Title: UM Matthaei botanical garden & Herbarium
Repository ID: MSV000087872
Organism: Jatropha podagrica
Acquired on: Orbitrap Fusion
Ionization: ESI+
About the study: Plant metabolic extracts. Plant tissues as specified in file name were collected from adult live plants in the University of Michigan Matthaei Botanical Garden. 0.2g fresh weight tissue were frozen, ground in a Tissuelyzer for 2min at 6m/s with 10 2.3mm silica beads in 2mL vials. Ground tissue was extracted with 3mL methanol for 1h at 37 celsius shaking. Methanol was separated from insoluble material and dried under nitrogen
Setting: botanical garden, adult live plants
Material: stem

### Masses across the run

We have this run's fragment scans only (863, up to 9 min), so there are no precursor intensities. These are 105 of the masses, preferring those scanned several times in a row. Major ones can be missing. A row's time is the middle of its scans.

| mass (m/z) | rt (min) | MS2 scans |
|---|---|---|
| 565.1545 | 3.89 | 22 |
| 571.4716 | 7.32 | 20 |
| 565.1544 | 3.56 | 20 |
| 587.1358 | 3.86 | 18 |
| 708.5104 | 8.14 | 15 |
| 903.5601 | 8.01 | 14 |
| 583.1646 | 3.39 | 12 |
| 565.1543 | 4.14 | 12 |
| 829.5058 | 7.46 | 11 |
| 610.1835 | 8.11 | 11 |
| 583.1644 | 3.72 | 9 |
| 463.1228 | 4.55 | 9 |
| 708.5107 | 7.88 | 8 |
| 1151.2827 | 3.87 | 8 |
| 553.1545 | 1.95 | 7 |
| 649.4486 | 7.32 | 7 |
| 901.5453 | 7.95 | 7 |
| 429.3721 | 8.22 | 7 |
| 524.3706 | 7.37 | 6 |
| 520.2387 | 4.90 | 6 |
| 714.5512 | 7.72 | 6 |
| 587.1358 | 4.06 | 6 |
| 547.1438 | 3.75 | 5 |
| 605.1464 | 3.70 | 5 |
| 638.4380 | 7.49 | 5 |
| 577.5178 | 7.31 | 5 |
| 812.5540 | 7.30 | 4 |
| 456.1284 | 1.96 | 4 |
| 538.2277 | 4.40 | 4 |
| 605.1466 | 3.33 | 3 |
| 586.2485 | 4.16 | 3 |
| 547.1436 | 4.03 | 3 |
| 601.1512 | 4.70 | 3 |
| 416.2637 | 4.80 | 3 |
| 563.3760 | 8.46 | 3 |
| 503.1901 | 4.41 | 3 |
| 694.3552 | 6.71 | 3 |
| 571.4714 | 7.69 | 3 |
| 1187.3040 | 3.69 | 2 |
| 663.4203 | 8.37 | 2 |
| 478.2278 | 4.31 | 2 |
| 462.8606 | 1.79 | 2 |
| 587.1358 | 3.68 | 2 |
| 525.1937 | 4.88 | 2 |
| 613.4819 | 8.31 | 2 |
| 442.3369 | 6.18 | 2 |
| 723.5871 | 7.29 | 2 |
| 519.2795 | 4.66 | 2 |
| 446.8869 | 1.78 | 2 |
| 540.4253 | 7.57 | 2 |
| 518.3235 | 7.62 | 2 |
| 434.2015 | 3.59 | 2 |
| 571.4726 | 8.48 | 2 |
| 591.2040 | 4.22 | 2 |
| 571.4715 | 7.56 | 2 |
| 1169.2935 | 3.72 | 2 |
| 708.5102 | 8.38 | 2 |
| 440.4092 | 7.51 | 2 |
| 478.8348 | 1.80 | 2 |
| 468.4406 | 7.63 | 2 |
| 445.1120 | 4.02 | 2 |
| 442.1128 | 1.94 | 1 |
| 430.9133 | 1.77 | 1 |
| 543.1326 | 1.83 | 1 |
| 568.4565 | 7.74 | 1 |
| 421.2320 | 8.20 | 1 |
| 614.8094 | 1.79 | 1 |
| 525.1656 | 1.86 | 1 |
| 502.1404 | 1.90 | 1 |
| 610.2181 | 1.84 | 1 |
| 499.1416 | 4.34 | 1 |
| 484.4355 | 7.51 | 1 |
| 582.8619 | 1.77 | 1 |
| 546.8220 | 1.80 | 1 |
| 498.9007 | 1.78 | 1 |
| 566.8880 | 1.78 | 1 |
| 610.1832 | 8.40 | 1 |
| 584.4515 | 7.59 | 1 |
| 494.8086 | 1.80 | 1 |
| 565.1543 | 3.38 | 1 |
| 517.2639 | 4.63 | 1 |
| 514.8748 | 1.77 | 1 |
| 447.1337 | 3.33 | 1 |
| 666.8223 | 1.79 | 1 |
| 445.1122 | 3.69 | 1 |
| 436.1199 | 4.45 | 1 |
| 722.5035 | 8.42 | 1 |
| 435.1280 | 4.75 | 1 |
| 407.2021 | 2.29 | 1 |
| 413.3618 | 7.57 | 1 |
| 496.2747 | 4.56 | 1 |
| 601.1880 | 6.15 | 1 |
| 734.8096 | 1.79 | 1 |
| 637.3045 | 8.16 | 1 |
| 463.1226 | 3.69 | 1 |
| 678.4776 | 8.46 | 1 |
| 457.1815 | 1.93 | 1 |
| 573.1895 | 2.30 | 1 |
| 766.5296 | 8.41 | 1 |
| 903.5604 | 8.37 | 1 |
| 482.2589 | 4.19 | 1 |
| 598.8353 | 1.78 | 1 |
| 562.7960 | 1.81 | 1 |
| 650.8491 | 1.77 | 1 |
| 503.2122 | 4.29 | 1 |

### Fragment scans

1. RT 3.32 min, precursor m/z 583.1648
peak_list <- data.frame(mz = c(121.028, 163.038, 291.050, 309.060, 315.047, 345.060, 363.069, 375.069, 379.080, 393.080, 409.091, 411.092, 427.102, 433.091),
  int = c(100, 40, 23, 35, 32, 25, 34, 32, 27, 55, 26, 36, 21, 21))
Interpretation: C26H31O15+; most likely C26H30O15 as [M+H]+. No structure assigned.
Candidates for C26H30O15 [M+H]+, with the chance of each: O=C(CC(=O)c1c(O)c(C2OCC(O)C(O)C2O)c(O)c(C2OC(CO)C(O)C(O)C2O)c1O)c1ccc(O)cc1 13%; other 87%
Peak formulas, by exact mass: 433.091: C24H17O8+; 411.092: C18H19O11+ (loss of C8H12O4); 345.060: C17H13O8+; 309.060: C14H13O8+; 291.050: C14H11O7+; 163.038: C9H7O3+; 121.028: C7H5O2+

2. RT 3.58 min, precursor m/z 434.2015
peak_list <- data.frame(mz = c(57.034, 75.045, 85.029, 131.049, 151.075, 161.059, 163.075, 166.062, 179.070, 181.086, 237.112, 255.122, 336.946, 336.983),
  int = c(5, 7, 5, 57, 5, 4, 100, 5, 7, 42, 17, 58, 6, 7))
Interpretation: [M+NH4]+ of C19H28O10; a weak lead is COc1cc(C=CCO)ccc1OC(CO)COC1OC(CO)C(O)C(O)C1O or something close to it.
Candidates for C19H28O10 [M+NH4]+, with the chance of each: COc1cc(C=CCO)ccc1OC(CO)COC1OC(CO)C(O)C(O)C1O 28%; COc1cc(C=CCOC(CO)COC2OC(CO)C(O)C(O)C2O)ccc1O 13%; other 59%
Peak formulas, by exact mass: 255.122: C13H19O5+ (loss of C6H13NO5); 237.112: C13H17O4+ (loss of C6H15NO6); 181.086: C10H13O3+; 179.070: C10H11O3+; 163.075: C10H11O2+; 161.059: C10H9O2+; 151.075: C9H11O2+; 131.049: C9H7O+; 85.029: C4H5O2+; 75.045: C3H7O2+; 57.034: C3H5O+

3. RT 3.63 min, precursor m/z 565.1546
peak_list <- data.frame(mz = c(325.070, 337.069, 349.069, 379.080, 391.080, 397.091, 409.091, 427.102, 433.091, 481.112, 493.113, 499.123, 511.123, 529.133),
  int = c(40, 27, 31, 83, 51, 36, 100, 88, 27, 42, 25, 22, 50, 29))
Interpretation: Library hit: Isoschaftoside; C26H28O14; [M+H]+; O=c1cc(-c2ccc(O)cc2)oc2c(C3OC(CO)C(O)C(O)C3O)c(O)c(C3OCC(O)C(O)C3O)c(O)c12. Alternative with the same formula: Schaftoside (O=c1cc(-c2ccc(O)cc2)oc2c(C3OCC(O)C(O)C3O)c(O)c(C3OC(CO)C(O)C(O)C3O)c(O)c12).
Peak formulas, by exact mass: 529.133: C26H25O12+ (loss of 2 H2O); 511.123: C26H23O11+ (loss of 3 H2O); 499.123: C25H23O11+; 493.113: C26H21O10+; 481.112: C25H21O10+; 433.091: C24H17O8+; 427.102: C22H19O9+ (loss of C4H10O5); 397.091: C21H17O8+ (loss of C5H12O6); 325.070: C18H13O6+

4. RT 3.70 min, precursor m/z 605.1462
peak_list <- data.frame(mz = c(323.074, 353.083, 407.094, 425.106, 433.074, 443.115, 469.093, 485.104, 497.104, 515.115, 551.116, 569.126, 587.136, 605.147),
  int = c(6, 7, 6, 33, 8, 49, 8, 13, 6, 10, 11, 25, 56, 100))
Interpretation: [M+Na]+ of C26H30O15; a weak lead is O=C(CC(=O)c1c(O)c(C2OCC(O)C(O)C2O)c(O)c(C2OC(CO)C(O)C(O)C2O)c1O)c1ccc(O)cc1 or something close to it.
Candidates for C26H30O15 [M+Na]+, with the chance of each: O=C(CC(=O)c1c(O)c(C2OCC(O)C(O)C2O)c(O)c(C2OC(CO)C(O)C(O)C2O)c1O)c1ccc(O)cc1 37%; other 63%
Peak formulas, by exact mass: 605.147: C26H30NaO15+ precursor; 587.136: C26H28NaO14+ (loss of H2O); 515.115: C23H24NaO12+ (loss of C3H6O3); 497.104: C23H22NaO11+ (loss of C3H8O4); 485.104: C22H22NaO11+ (loss of C4H8O4); 443.115: C17H24NaO12+ (loss of C9H6O3); 433.074: C18H18NaO11+ (loss of C8H12O4); 425.106: C17H22NaO11+ (loss of C9H8O4); 407.094: C17H20NaO10+ (loss of C9H10O5); 323.074: C13H16NaO8+

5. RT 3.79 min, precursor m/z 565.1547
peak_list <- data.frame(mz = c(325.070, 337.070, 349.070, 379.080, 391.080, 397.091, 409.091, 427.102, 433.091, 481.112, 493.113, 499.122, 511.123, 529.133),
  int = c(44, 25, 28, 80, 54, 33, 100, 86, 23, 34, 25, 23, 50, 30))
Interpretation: [M+H]+ of Isoschaftoside (C26H28O14); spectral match. OC1C(O)COC(c2c(O)c(C3OC(CO)C(O)C(O)C3O)c3oc(-c4ccc(O)cc4)cc(=O)c3c2O)C1O The isomer Schaftoside (O=c1cc(-c2ccc(O)cc2)oc2c(C3OCC(O)C(O)C3O)c(O)c(C3OC(CO)C(O)C(O)C3O)c(O)c12) fits about as well.
Peak formulas, by exact mass: 529.133: C26H25O12+ (loss of 2 H2O); 511.123: C26H23O11+ (loss of 3 H2O); 493.113: C26H21O10+; 481.112: C25H21O10+; 433.091: C24H17O8+; 427.102: C22H19O9+ (loss of C4H10O5); 397.091: C21H17O8+ (loss of C5H12O6); 337.070: C19H13O6+; 325.070: C18H13O6+

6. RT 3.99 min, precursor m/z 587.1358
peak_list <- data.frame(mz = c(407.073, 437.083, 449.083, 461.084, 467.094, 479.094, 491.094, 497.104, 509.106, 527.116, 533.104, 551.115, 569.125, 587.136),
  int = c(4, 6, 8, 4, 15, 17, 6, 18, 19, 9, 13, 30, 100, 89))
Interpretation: This mass peaks at the same time as that of scan 5, and together they fit one molecule, C26H28O14, as [M+H]+ there and [M+Na]+ here. Without that clue: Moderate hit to Schaftoside, O=c1cc(-c2ccc(O)cc2)oc2c(C3OCC(O)C(O)C3O)c(O)c(C3OC(CO)C(O)C(O)C3O)c(O)c12; C26H28O14 as [M+Na]+. The formula is firmer than the structure. The isomer Isoschaftoside (O=c1cc(-c2ccc(O)cc2)oc2c(C3OC(CO)C(O)C(O)C3O)c(O)c(C3OCC(O)C(O)C3O)c(O)c12) fits about as well.
Peak formulas, by exact mass: 587.136: C26H28NaO14+ precursor; 569.125: C26H26NaO13+ (loss of H2O); 527.116: C24H24NaO12+ (loss of C2H4O2); 509.106: C24H22NaO11+ (loss of C2H6O3); 497.104: C23H22NaO11+ (loss of C3H6O3); 479.094: C23H20NaO10+ (loss of C3H8O4); 467.094: C22H20NaO10+ (loss of C4H8O4); 449.083: C22H18NaO9+ (loss of C4H10O5); 437.083: C21H18NaO9+ (loss of C5H10O5); 407.073: C20H16NaO8+ (loss of C6H12O6)

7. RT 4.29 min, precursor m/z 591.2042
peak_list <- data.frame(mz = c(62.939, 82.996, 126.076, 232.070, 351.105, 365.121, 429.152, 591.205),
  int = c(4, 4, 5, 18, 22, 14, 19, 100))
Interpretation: [M+Na]+ of C27H36O13; a weak lead is Citrusin B, COc1cc(C(O)C(CO)Oc2c(OC)cc(C=CCO)cc2OC)ccc1OC1OC(CO)C(O)C(O)C1O or something close to it.
Peak formulas, by exact mass: 591.205: C27H36NaO13+ precursor; 429.152: C21H26NaO8+ (loss of C6H10O5); 365.121: C16H22NaO8+; 351.105: C15H20NaO8+; 232.070: C11H13NaO4+•

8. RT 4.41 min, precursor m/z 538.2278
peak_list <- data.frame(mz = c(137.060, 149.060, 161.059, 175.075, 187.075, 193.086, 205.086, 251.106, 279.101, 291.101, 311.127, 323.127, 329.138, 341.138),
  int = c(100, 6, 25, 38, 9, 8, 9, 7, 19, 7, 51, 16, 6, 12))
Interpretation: [M+NH4]+ of Dehydrodiconiferyl alcohol 4-O-beta-D-glucopyranoside (C26H32O11); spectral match. COc1cc(C2Oc3c(OC)cc(C=CCO)cc3C2CO)ccc1OC1OC(CO)C(O)C(O)C1O Isomers are not excluded.
Peak formulas, by exact mass: 341.138: C20H21O5+ (loss of C6H15NO6); 329.138: C19H21O5+; 311.127: C19H19O4+; 291.101: C19H15O3+; 279.101: C18H15O3+; 251.106: C17H15O2+; 205.086: C12H13O3+; 193.086: C11H13O3+; 187.075: C12H11O2+; 175.075: C11H11O2+; 161.059: C10H9O2+; 149.060: C9H9O2+; 137.060: C8H9O2+

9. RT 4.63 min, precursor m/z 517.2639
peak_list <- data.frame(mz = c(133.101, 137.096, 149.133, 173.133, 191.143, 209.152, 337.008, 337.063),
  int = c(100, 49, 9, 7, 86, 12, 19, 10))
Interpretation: [M+H]+ of C25H40O11; a weak lead is Gusanlungionoside A, CC1=CC(=O)CC(C)(C)C1C=CC(C)OC1OC(CO)C(O)C(O)C1OC1OC(C)C(O)C(O)C1O or something close to it.
Candidates for C25H40O11 [M+H]+, with the chance of each: Gusanlungionoside A, CC1=CC(=O)CC(C)(C)C1C=CC(C)OC1OC(CO)C(O)C(O)C1OC1OC(C)C(O)C(O)C1O 6%; Eriojaposide B, CC1=CC(=O)CC(C)(C)C1C=CC(C)OC1OC(COC2OC(C)C(O)C(O)C2O)C(O)C(O)C1O 4%; other 90%
Peak formulas, by exact mass: 191.143: C13H19O+; 173.133: C13H17+; 149.133: C11H17+; 137.096: C9H13O+; 133.101: C10H13+

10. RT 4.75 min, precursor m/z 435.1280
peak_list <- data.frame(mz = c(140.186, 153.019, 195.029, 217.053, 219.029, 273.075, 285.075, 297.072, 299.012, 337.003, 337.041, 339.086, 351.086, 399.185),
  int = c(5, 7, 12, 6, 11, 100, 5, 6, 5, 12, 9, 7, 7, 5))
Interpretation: [M+H]+ of C21H22O10; a weak lead is naringenin-7-O-glucoside, O=C1CC(c2ccc(O)cc2)Oc2cc(OC3OC(CO)C(O)C(O)C3O)cc(O)c21 or something close to it.
Candidates for C21H22O10 [M+H]+, with the chance of each: naringenin-7-O-glucoside, O=C1CC(c2ccc(O)cc2)Oc2cc(OC3OC(CO)C(O)C(O)C3O)cc(O)c21 14%; Isosalipurposide, O=C(C=Cc1ccc(O)cc1)c1c(O)cc(O)cc1OC1OC(CO)C(O)C(O)C1O 4%; Choerospondin, O=C1CC(c2ccc(OC3OC(CO)C(O)C(O)C3O)cc2)Oc2cc(O)cc(O)c21 3%; other 79%
Peak formulas, by exact mass: 351.086: C20H15O6+; 339.086: C19H15O6+; 273.075: C15H13O5+ (loss of C6H10O5); 219.029: C11H7O5+; 195.029: C9H7O5+; 153.019: C7H5O4+

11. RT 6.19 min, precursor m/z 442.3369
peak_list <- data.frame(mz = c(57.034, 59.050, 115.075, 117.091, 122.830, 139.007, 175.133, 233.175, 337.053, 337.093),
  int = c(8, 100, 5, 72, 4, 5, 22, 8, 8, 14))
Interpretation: Likely PPG (7), CC(O)COC(C)COC(C)COC(C)COC(C)COC(C)COC(C)CO (C21H44O8, [M+NH4]+). Class: Organooxygen compounds.
Candidates for C21H44O8 [M+NH4]+, with the chance of each: PPG (7), CC(O)COC(C)COC(C)COC(C)COC(C)COC(C)COC(C)CO 85%; CC(O)COCC(C)OCC(C)OCC(C)OCC(C)OCC(C)OCC(C)O 3%; other 12%
Peak formulas, by exact mass: 233.175: C12H25O4+; 175.133: C9H19O3+; 117.091: C6H13O2+; 115.075: C6H11O2+; 59.050: C3H7O+; 57.034: C3H5O+

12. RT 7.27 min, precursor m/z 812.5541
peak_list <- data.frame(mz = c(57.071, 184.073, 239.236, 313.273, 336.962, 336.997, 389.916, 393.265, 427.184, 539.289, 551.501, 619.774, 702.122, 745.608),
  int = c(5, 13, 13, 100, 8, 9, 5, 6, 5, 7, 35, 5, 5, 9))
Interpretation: Fragments are those of a sulfoquinovosyldiacylglycerol. Mass fits SQDG 16:0_16:0, C41H78O12S, as [M+NH4]+.
Peak formulas, by exact mass: 539.289: C25H47O10S+; 393.265: C23H37O5+; 313.273: C19H37O3+; 239.236: C16H31O+; 57.071: C4H9+

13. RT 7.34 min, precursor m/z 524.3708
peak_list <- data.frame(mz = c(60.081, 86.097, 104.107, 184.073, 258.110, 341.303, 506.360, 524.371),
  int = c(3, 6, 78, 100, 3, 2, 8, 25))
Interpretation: Lipid: LPC 18:0 (C26H54NO7P, [M+H]+). The spectrum gives chain length, not branching or attachment site.
Peak formulas, by exact mass: 524.371: C26H55NO7P+ precursor; 506.360: C26H53NO6P+ (loss of H2O); 184.073: C5H15NO4P+; 104.107: C5H14NO+; 86.097: C5H12N+

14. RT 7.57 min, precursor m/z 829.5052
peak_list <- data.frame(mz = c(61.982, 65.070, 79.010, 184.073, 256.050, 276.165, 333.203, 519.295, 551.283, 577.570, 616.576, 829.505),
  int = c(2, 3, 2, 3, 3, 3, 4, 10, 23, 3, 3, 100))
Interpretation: Tentatively Telithromycin, CCC1OC(=O)C(C)C(=O)C(C)C(OC2OC(C)CC(N(C)C)C2O)C(C)(OC)CC(C)C(=O)C(C)C2N(CCCCn3cnc(-c4cccnc4)c3)C(=O)OC12C (C43H65N5O10, [M+NH4]+).
Candidates for C43H65N5O10 [M+NH4]+, with the chance of each: Telithromycin, CCC1OC(=O)C(C)C(=O)C(C)C(OC2OC(C)CC(N(C)C)C2O)C(C)(OC)CC(C)C(=O)C(C)C2N(CCCCn3cnc(-c4cccnc4)c3)C(=O)OC12C 62%; other 38%
Peak formulas, by exact mass: 829.505: C43H69N6O10+ precursor; 551.283: C25H39N6O8+

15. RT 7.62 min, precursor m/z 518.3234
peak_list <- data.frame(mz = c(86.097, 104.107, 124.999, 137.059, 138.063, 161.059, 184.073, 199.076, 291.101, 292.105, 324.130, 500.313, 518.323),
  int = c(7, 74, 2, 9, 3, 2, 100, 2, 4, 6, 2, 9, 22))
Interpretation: Fragments are those of a lysophosphatidylcholine. Mass fits LPC 18:3, C26H48NO7P, as [M+H]+.
Peak formulas, by exact mass: 518.323: C26H49NO7P+ precursor; 500.313: C26H47NO6P+ (loss of H2O); 184.073: C5H15NO4P+; 137.059: C8H9O2+; 104.107: C5H14NO+; 86.097: C5H12N+

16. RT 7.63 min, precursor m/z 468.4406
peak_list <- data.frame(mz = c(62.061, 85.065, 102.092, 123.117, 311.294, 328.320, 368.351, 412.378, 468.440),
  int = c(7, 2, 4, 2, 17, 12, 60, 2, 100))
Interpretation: [M+H]+ of C29H57NO3; probably CCCCCCCCCCCCCCCCCC(=O)OCCN1C(C)(C)CC(O)CC1(C)C or a near isomer.
Peak formulas, by exact mass: 468.440: C29H58NO3+ precursor; 368.351: C23H46NO2+ (loss of C6H12O); 328.320: C20H42NO2+ (loss of C9H16O); 311.294: C20H39O2+ (loss of C9H19NO); 123.117: C9H15+; 102.092: C5H12NO+; 85.065: C5H9O+; 62.061: C2H8NO+

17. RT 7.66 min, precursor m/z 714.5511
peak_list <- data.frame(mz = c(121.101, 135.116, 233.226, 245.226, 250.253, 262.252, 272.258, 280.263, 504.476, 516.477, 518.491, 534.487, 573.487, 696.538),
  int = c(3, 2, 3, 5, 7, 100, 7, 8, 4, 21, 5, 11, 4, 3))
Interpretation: Tentatively the lipid HexCer 34:2;O3 (C40H75NO9, [M+H]+).
Peak formulas, by exact mass: 573.487: C37H65O4+; 534.487: C34H64NO3+ (loss of C6H12O6); 516.477: C34H62NO2+ (loss of C6H14O7); 504.476: C33H62NO2+; 280.263: C18H34NO+; 272.258: C16H34NO2+; 262.252: C18H32N+; 250.253: C17H32N+

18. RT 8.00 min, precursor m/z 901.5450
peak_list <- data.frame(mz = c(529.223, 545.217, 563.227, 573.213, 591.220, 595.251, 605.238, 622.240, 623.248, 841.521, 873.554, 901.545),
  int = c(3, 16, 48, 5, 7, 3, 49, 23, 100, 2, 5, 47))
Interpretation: [M+H]+ of C55H72N4O7; a weak lead is C=CC1=C(C)C2=NC1=CC1=NC(=C(CC)C1=CO)C=c1[nH]c3c(c1C)C(=O)C(O)(C(=O)OC)C=3C1=NC(=C2)C(C)C1CCC(=O)OCC=C(C)CCCC(C)CCCC(C)CCCC(C)C or something close to it.
Peak formulas, by exact mass: 901.545: C55H73N4O7+ precursor; 873.554: C54H73N4O6+ (loss of CO); 623.248: C35H35N4O7+; 622.240: C35H34N4O7+•; 605.238: C35H33N4O6+; 573.213: C34H29N4O5+; 563.227: C33H31N4O5+; 545.217: C33H29N4O4+

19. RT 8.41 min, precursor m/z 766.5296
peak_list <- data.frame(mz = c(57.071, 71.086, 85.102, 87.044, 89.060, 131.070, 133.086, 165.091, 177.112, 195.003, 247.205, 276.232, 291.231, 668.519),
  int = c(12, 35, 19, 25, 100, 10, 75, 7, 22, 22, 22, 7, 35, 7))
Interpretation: [M+NH4]+ of C39H72O13; a weak lead is CCCCCCCCCc1ccc(OCCOCCOCCOCCOCCOCCOCCOCCOCCOCCOCCOCCO)cc1 or something close to it.
Candidates for C39H72O13 [M+NH4]+, with the chance of each: CCCCCCCCCc1ccc(OCCOCCOCCOCCOCCOCCOCCOCCOCCOCCOCCOCCO)cc1 33%; CCCCCCC(C)(C)c1ccc(OCCOCCOCCOCCOCCOCCOCCOCCOCCOCCOCCOCCO)cc1 4%; other 63%
Peak formulas, by exact mass: 291.231: C19H31O2+; 276.232: C18H30NO+; 247.205: C17H27O+; 177.112: C8H17O4+; 165.091: C10H13O2+; 133.086: C6H13O3+; 131.070: C6H11O3+; 89.060: C4H9O2+; 87.044: C4H7O2+; 85.102: C6H13+; 71.086: C5H11+; 57.071: C4H9+

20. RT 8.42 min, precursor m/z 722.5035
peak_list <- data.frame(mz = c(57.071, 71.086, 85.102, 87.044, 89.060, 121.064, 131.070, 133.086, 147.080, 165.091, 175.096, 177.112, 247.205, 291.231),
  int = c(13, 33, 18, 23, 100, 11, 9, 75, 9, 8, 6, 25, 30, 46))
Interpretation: [M+NH4]+ of C37H68O12; a weak lead is CCCCCCCCCc1ccc(OCCOCCOCCOCCOCCOCCOCCOCCOCCOCCOCCO)cc1 or something close to it. Class: Phenol ethers.
Candidates for C37H68O12 [M+NH4]+, with the chance of each: CCCCCCCCCc1ccc(OCCOCCOCCOCCOCCOCCOCCOCCOCCOCCOCCO)cc1 37%; CCCCCCC(C)(C)c1ccc(OCCOCCOCCOCCOCCOCCOCCOCCOCCOCCOCCO)cc1 11%; CCC(C)CCC(CC)c1ccc(OCCOCCOCCOCCOCCOCCOCCOCCOCCOCCOCCO)cc1 6%; other 46%
Peak formulas, by exact mass: 291.231: C19H31O2+; 247.205: C17H27O+; 177.112: C8H17O4+; 175.096: C8H15O4+; 165.091: C10H13O2+; 147.080: C10H11O+; 133.086: C6H13O3+; 131.070: C6H11O3+; 121.064: C8H9O+; 89.060: C4H9O2+; 87.044: C4H7O2+; 85.102: C6H13+; 71.086: C5H11+; 57.071: C4H9+

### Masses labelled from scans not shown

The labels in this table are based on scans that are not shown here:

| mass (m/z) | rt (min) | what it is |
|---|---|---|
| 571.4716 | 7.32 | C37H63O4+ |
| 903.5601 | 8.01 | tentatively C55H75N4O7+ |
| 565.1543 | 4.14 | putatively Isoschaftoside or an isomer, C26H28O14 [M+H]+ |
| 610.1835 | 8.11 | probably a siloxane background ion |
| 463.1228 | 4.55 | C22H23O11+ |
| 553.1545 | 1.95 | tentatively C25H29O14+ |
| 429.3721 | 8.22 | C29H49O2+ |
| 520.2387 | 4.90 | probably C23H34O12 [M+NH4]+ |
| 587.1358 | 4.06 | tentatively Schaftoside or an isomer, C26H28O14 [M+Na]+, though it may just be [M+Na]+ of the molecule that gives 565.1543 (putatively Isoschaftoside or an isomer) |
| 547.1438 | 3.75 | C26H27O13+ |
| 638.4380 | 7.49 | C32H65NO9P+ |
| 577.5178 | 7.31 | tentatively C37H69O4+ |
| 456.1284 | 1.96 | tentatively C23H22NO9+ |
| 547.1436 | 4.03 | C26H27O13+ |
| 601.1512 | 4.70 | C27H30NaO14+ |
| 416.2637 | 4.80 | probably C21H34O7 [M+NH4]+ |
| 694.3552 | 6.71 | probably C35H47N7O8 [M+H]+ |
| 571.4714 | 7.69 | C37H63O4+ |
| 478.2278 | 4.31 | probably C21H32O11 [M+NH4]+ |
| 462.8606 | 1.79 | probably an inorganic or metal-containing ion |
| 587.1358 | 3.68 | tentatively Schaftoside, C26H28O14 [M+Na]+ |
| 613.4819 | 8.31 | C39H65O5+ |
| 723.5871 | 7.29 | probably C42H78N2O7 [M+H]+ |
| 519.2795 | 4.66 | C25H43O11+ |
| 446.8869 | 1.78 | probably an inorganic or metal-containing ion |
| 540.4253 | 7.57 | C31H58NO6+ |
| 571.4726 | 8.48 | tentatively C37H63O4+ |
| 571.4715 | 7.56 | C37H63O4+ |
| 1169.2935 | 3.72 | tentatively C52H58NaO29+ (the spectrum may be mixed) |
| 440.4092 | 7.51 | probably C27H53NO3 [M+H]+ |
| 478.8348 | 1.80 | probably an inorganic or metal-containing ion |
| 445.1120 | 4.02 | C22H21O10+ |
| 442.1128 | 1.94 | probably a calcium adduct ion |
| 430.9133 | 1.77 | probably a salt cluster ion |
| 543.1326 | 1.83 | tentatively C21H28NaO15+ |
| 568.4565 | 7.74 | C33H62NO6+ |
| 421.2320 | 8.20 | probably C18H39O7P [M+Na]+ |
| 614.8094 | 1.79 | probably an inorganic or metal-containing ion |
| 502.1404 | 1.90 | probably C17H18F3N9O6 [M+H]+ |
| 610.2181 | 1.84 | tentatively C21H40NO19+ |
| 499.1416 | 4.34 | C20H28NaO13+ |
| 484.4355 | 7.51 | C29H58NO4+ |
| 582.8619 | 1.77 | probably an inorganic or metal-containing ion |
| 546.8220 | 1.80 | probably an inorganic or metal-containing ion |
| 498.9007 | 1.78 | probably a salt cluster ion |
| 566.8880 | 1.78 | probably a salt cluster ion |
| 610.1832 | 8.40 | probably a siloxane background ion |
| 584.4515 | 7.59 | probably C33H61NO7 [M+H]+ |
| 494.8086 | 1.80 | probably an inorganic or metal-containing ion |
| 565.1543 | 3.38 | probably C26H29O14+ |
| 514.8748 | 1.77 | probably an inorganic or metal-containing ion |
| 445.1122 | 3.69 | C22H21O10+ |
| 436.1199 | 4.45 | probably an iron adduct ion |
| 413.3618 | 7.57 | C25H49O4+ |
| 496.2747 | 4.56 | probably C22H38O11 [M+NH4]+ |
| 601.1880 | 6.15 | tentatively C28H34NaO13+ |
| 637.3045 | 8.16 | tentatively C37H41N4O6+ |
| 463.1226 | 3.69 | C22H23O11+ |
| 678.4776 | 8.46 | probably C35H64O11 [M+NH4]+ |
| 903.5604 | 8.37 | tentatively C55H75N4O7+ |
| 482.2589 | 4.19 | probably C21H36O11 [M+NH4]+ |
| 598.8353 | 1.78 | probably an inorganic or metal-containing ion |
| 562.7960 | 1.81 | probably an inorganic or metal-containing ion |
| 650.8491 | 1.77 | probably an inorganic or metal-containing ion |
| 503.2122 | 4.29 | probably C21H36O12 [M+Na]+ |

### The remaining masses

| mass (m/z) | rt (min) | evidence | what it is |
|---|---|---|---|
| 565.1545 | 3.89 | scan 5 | putatively Isoschaftoside or an isomer, C26H28O14 [M+H]+ |
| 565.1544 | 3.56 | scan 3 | putatively Isoschaftoside or an isomer, C26H28O14 [M+H]+ |
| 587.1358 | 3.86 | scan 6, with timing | tentatively Schaftoside or an isomer, C26H28O14 [M+Na]+, though it may just be [M+Na]+ of the molecule that gives 565.1545 (putatively Isoschaftoside or an isomer) |
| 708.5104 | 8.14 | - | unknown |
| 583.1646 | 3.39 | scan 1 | probably C26H30O15 [M+H]+ |
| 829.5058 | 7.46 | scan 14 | tentatively Telithromycin, C43H65N5O10 [M+NH4]+ |
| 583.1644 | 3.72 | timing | probably [M+H]+ of the molecule that gives 605.1464 (C26H30O15) |
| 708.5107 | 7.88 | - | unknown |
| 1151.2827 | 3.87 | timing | probably [2M+Na]+ of the molecule that gives 565.1545 (putatively Isoschaftoside or an isomer) |
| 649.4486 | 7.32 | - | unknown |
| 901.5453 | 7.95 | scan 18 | tentatively C=CC1=C(C)C2=NC1=CC1=NC(=C(CC)C1=CO)C=c1[nH]c3c(c1C)C(=O)C(O)(C(=O)OC)C=3C1=NC(=C2)C(C)C1CCC(=O)OCC=C(C)CCCC(C)CCCC(C)CCCC(C)C or an isomer, C55H72N4O7 [M+H]+ |
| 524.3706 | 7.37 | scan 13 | LPC 18:0, C26H54NO7P [M+H]+ |
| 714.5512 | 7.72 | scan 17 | tentatively HexCer 34:2;O3, C40H75NO9 [M+H]+ |
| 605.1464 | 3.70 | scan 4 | tentatively O=C(CC(=O)c1c(O)c(C2OCC(O)C(O)C2O)c(O)c(C2OC(CO)C(O)C(O)C2O)c1O)c1ccc(O)cc1 or an isomer, C26H30O15 [M+Na]+ |
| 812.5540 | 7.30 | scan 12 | SQDG 16:0_16:0, C41H78O12S [M+NH4]+ |
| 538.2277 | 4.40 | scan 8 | putatively Dehydrodiconiferyl alcohol 4-O-beta-D-glucopyranoside or an isomer, C26H32O11 [M+NH4]+ |
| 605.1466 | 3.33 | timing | probably [M+Na]+ of the molecule that gives 583.1646 (C26H30O15) |
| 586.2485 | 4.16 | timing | probably [M+NH4]+ of the molecule that gives 591.2040 (tentatively Citrusin B or an isomer) |
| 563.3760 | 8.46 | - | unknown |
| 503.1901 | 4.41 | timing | probably [M+H-H2O]+ of the molecule that gives 538.2277 (C26H32O11) |
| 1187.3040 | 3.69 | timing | probably [2M+Na]+ of the molecule that gives 605.1464 (C26H30O15) |
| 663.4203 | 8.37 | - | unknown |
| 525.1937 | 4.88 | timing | probably [M+Na]+ of the molecule that gives 520.2387 (C23H34O12) |
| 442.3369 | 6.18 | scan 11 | likely PPG (7), C21H44O8 [M+NH4]+, usually a lab contaminant |
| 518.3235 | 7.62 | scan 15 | LPC 18:3, C26H48NO7P [M+H]+ |
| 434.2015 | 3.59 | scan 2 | tentatively COc1cc(C=CCO)ccc1OC(CO)COC1OC(CO)C(O)C(O)C1O or an isomer, C19H28O10 [M+NH4]+ |
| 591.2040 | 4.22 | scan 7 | tentatively Citrusin B or an isomer, C27H36O13 [M+Na]+ |
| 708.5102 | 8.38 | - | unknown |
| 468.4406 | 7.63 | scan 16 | likely CCCCCCCCCCCCCCCCCC(=O)OCCN1C(C)(C)CC(O)CC1(C)C or an isomer, C29H57NO3 [M+H]+, usually a lab contaminant |
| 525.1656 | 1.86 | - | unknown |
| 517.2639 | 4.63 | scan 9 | tentatively Gusanlungionoside A or an isomer, C25H40O11 [M+H]+ |
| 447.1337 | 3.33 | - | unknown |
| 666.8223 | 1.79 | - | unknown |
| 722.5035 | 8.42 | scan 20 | tentatively CCCCCCCCCc1ccc(OCCOCCOCCOCCOCCOCCOCCOCCOCCOCCOCCO)cc1 or an isomer, C37H68O12 [M+NH4]+, usually a lab contaminant |
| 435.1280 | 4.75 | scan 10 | tentatively naringenin-7-O-glucoside or an isomer, C21H22O10 [M+H]+ |
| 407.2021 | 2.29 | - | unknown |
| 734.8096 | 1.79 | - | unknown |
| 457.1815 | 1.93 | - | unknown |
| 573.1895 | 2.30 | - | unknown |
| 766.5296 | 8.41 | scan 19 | tentatively CCCCCCCCCc1ccc(OCCOCCOCCOCCOCCOCCOCCOCCOCCOCCOCCOCCO)cc1 or an isomer, C39H72O13 [M+NH4]+, usually a lab contaminant |

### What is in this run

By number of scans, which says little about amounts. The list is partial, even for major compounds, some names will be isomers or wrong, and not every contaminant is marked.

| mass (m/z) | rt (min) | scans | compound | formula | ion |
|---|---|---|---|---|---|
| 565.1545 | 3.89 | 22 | putatively Isoschaftoside or an isomer | C26H28O14 | [M+H]+ |
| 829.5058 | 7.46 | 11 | tentatively Telithromycin | C43H65N5O10 | [M+NH4]+ |
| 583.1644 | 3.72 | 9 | tentatively O=C(CC(=O)c1c(O)c(C2OCC(O)C(O)C2O)c(O)c(C2OC(CO)C(O)C(O)C2O)c1O)c1ccc(O)cc1 or an isomer | C26H30O15 | probably [M+H]+ |
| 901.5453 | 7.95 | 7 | tentatively C=CC1=C(C)C2=NC1=CC1=NC(=C(CC)C1=CO)C=c1[nH]c3c(c1C)C(=O)C(O)(C(=O)OC)C=3C1=NC(=C2)C(C)C1CCC(=O)OCC=C(C)CCCC(C)CCCC(C)CCCC(C)C or an isomer | C55H72N4O7 | [M+H]+ |
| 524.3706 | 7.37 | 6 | LPC 18:0 | C26H54NO7P | [M+H]+ |
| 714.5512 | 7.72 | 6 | tentatively HexCer 34:2;O3 | C40H75NO9 | [M+H]+ |
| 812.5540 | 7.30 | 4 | SQDG 16:0_16:0 | C41H78O12S | [M+NH4]+ |
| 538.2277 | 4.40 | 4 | putatively Dehydrodiconiferyl alcohol 4-O-beta-D-glucopyranoside or an isomer | C26H32O11 | [M+NH4]+ |
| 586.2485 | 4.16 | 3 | tentatively Citrusin B or an isomer | C27H36O13 | probably [M+NH4]+ |
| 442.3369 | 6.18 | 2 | likely PPG (7), usually a lab contaminant | C21H44O8 | [M+NH4]+ |
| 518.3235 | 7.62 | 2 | LPC 18:3 | C26H48NO7P | [M+H]+ |
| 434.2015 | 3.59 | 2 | tentatively COc1cc(C=CCO)ccc1OC(CO)COC1OC(CO)C(O)C(O)C1O or an isomer | C19H28O10 | [M+NH4]+ |
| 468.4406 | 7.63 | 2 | likely CCCCCCCCCCCCCCCCCC(=O)OCCN1C(C)(C)CC(O)CC1(C)C or an isomer, usually a lab contaminant | C29H57NO3 | [M+H]+ |
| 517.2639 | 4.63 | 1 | tentatively Gusanlungionoside A or an isomer | C25H40O11 | [M+H]+ |
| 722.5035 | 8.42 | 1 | tentatively CCCCCCCCCc1ccc(OCCOCCOCCOCCOCCOCCOCCOCCOCCOCCOCCO)cc1 or an isomer, usually a lab contaminant | C37H68O12 | [M+NH4]+ |
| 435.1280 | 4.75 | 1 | tentatively naringenin-7-O-glucoside or an isomer | C21H22O10 | [M+H]+ |
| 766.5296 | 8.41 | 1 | tentatively CCCCCCCCCc1ccc(OCCOCCOCCOCCOCCOCCOCCOCCOCCOCCOCCOCCO)cc1 or an isomer, usually a lab contaminant | C39H72O13 | [M+NH4]+ |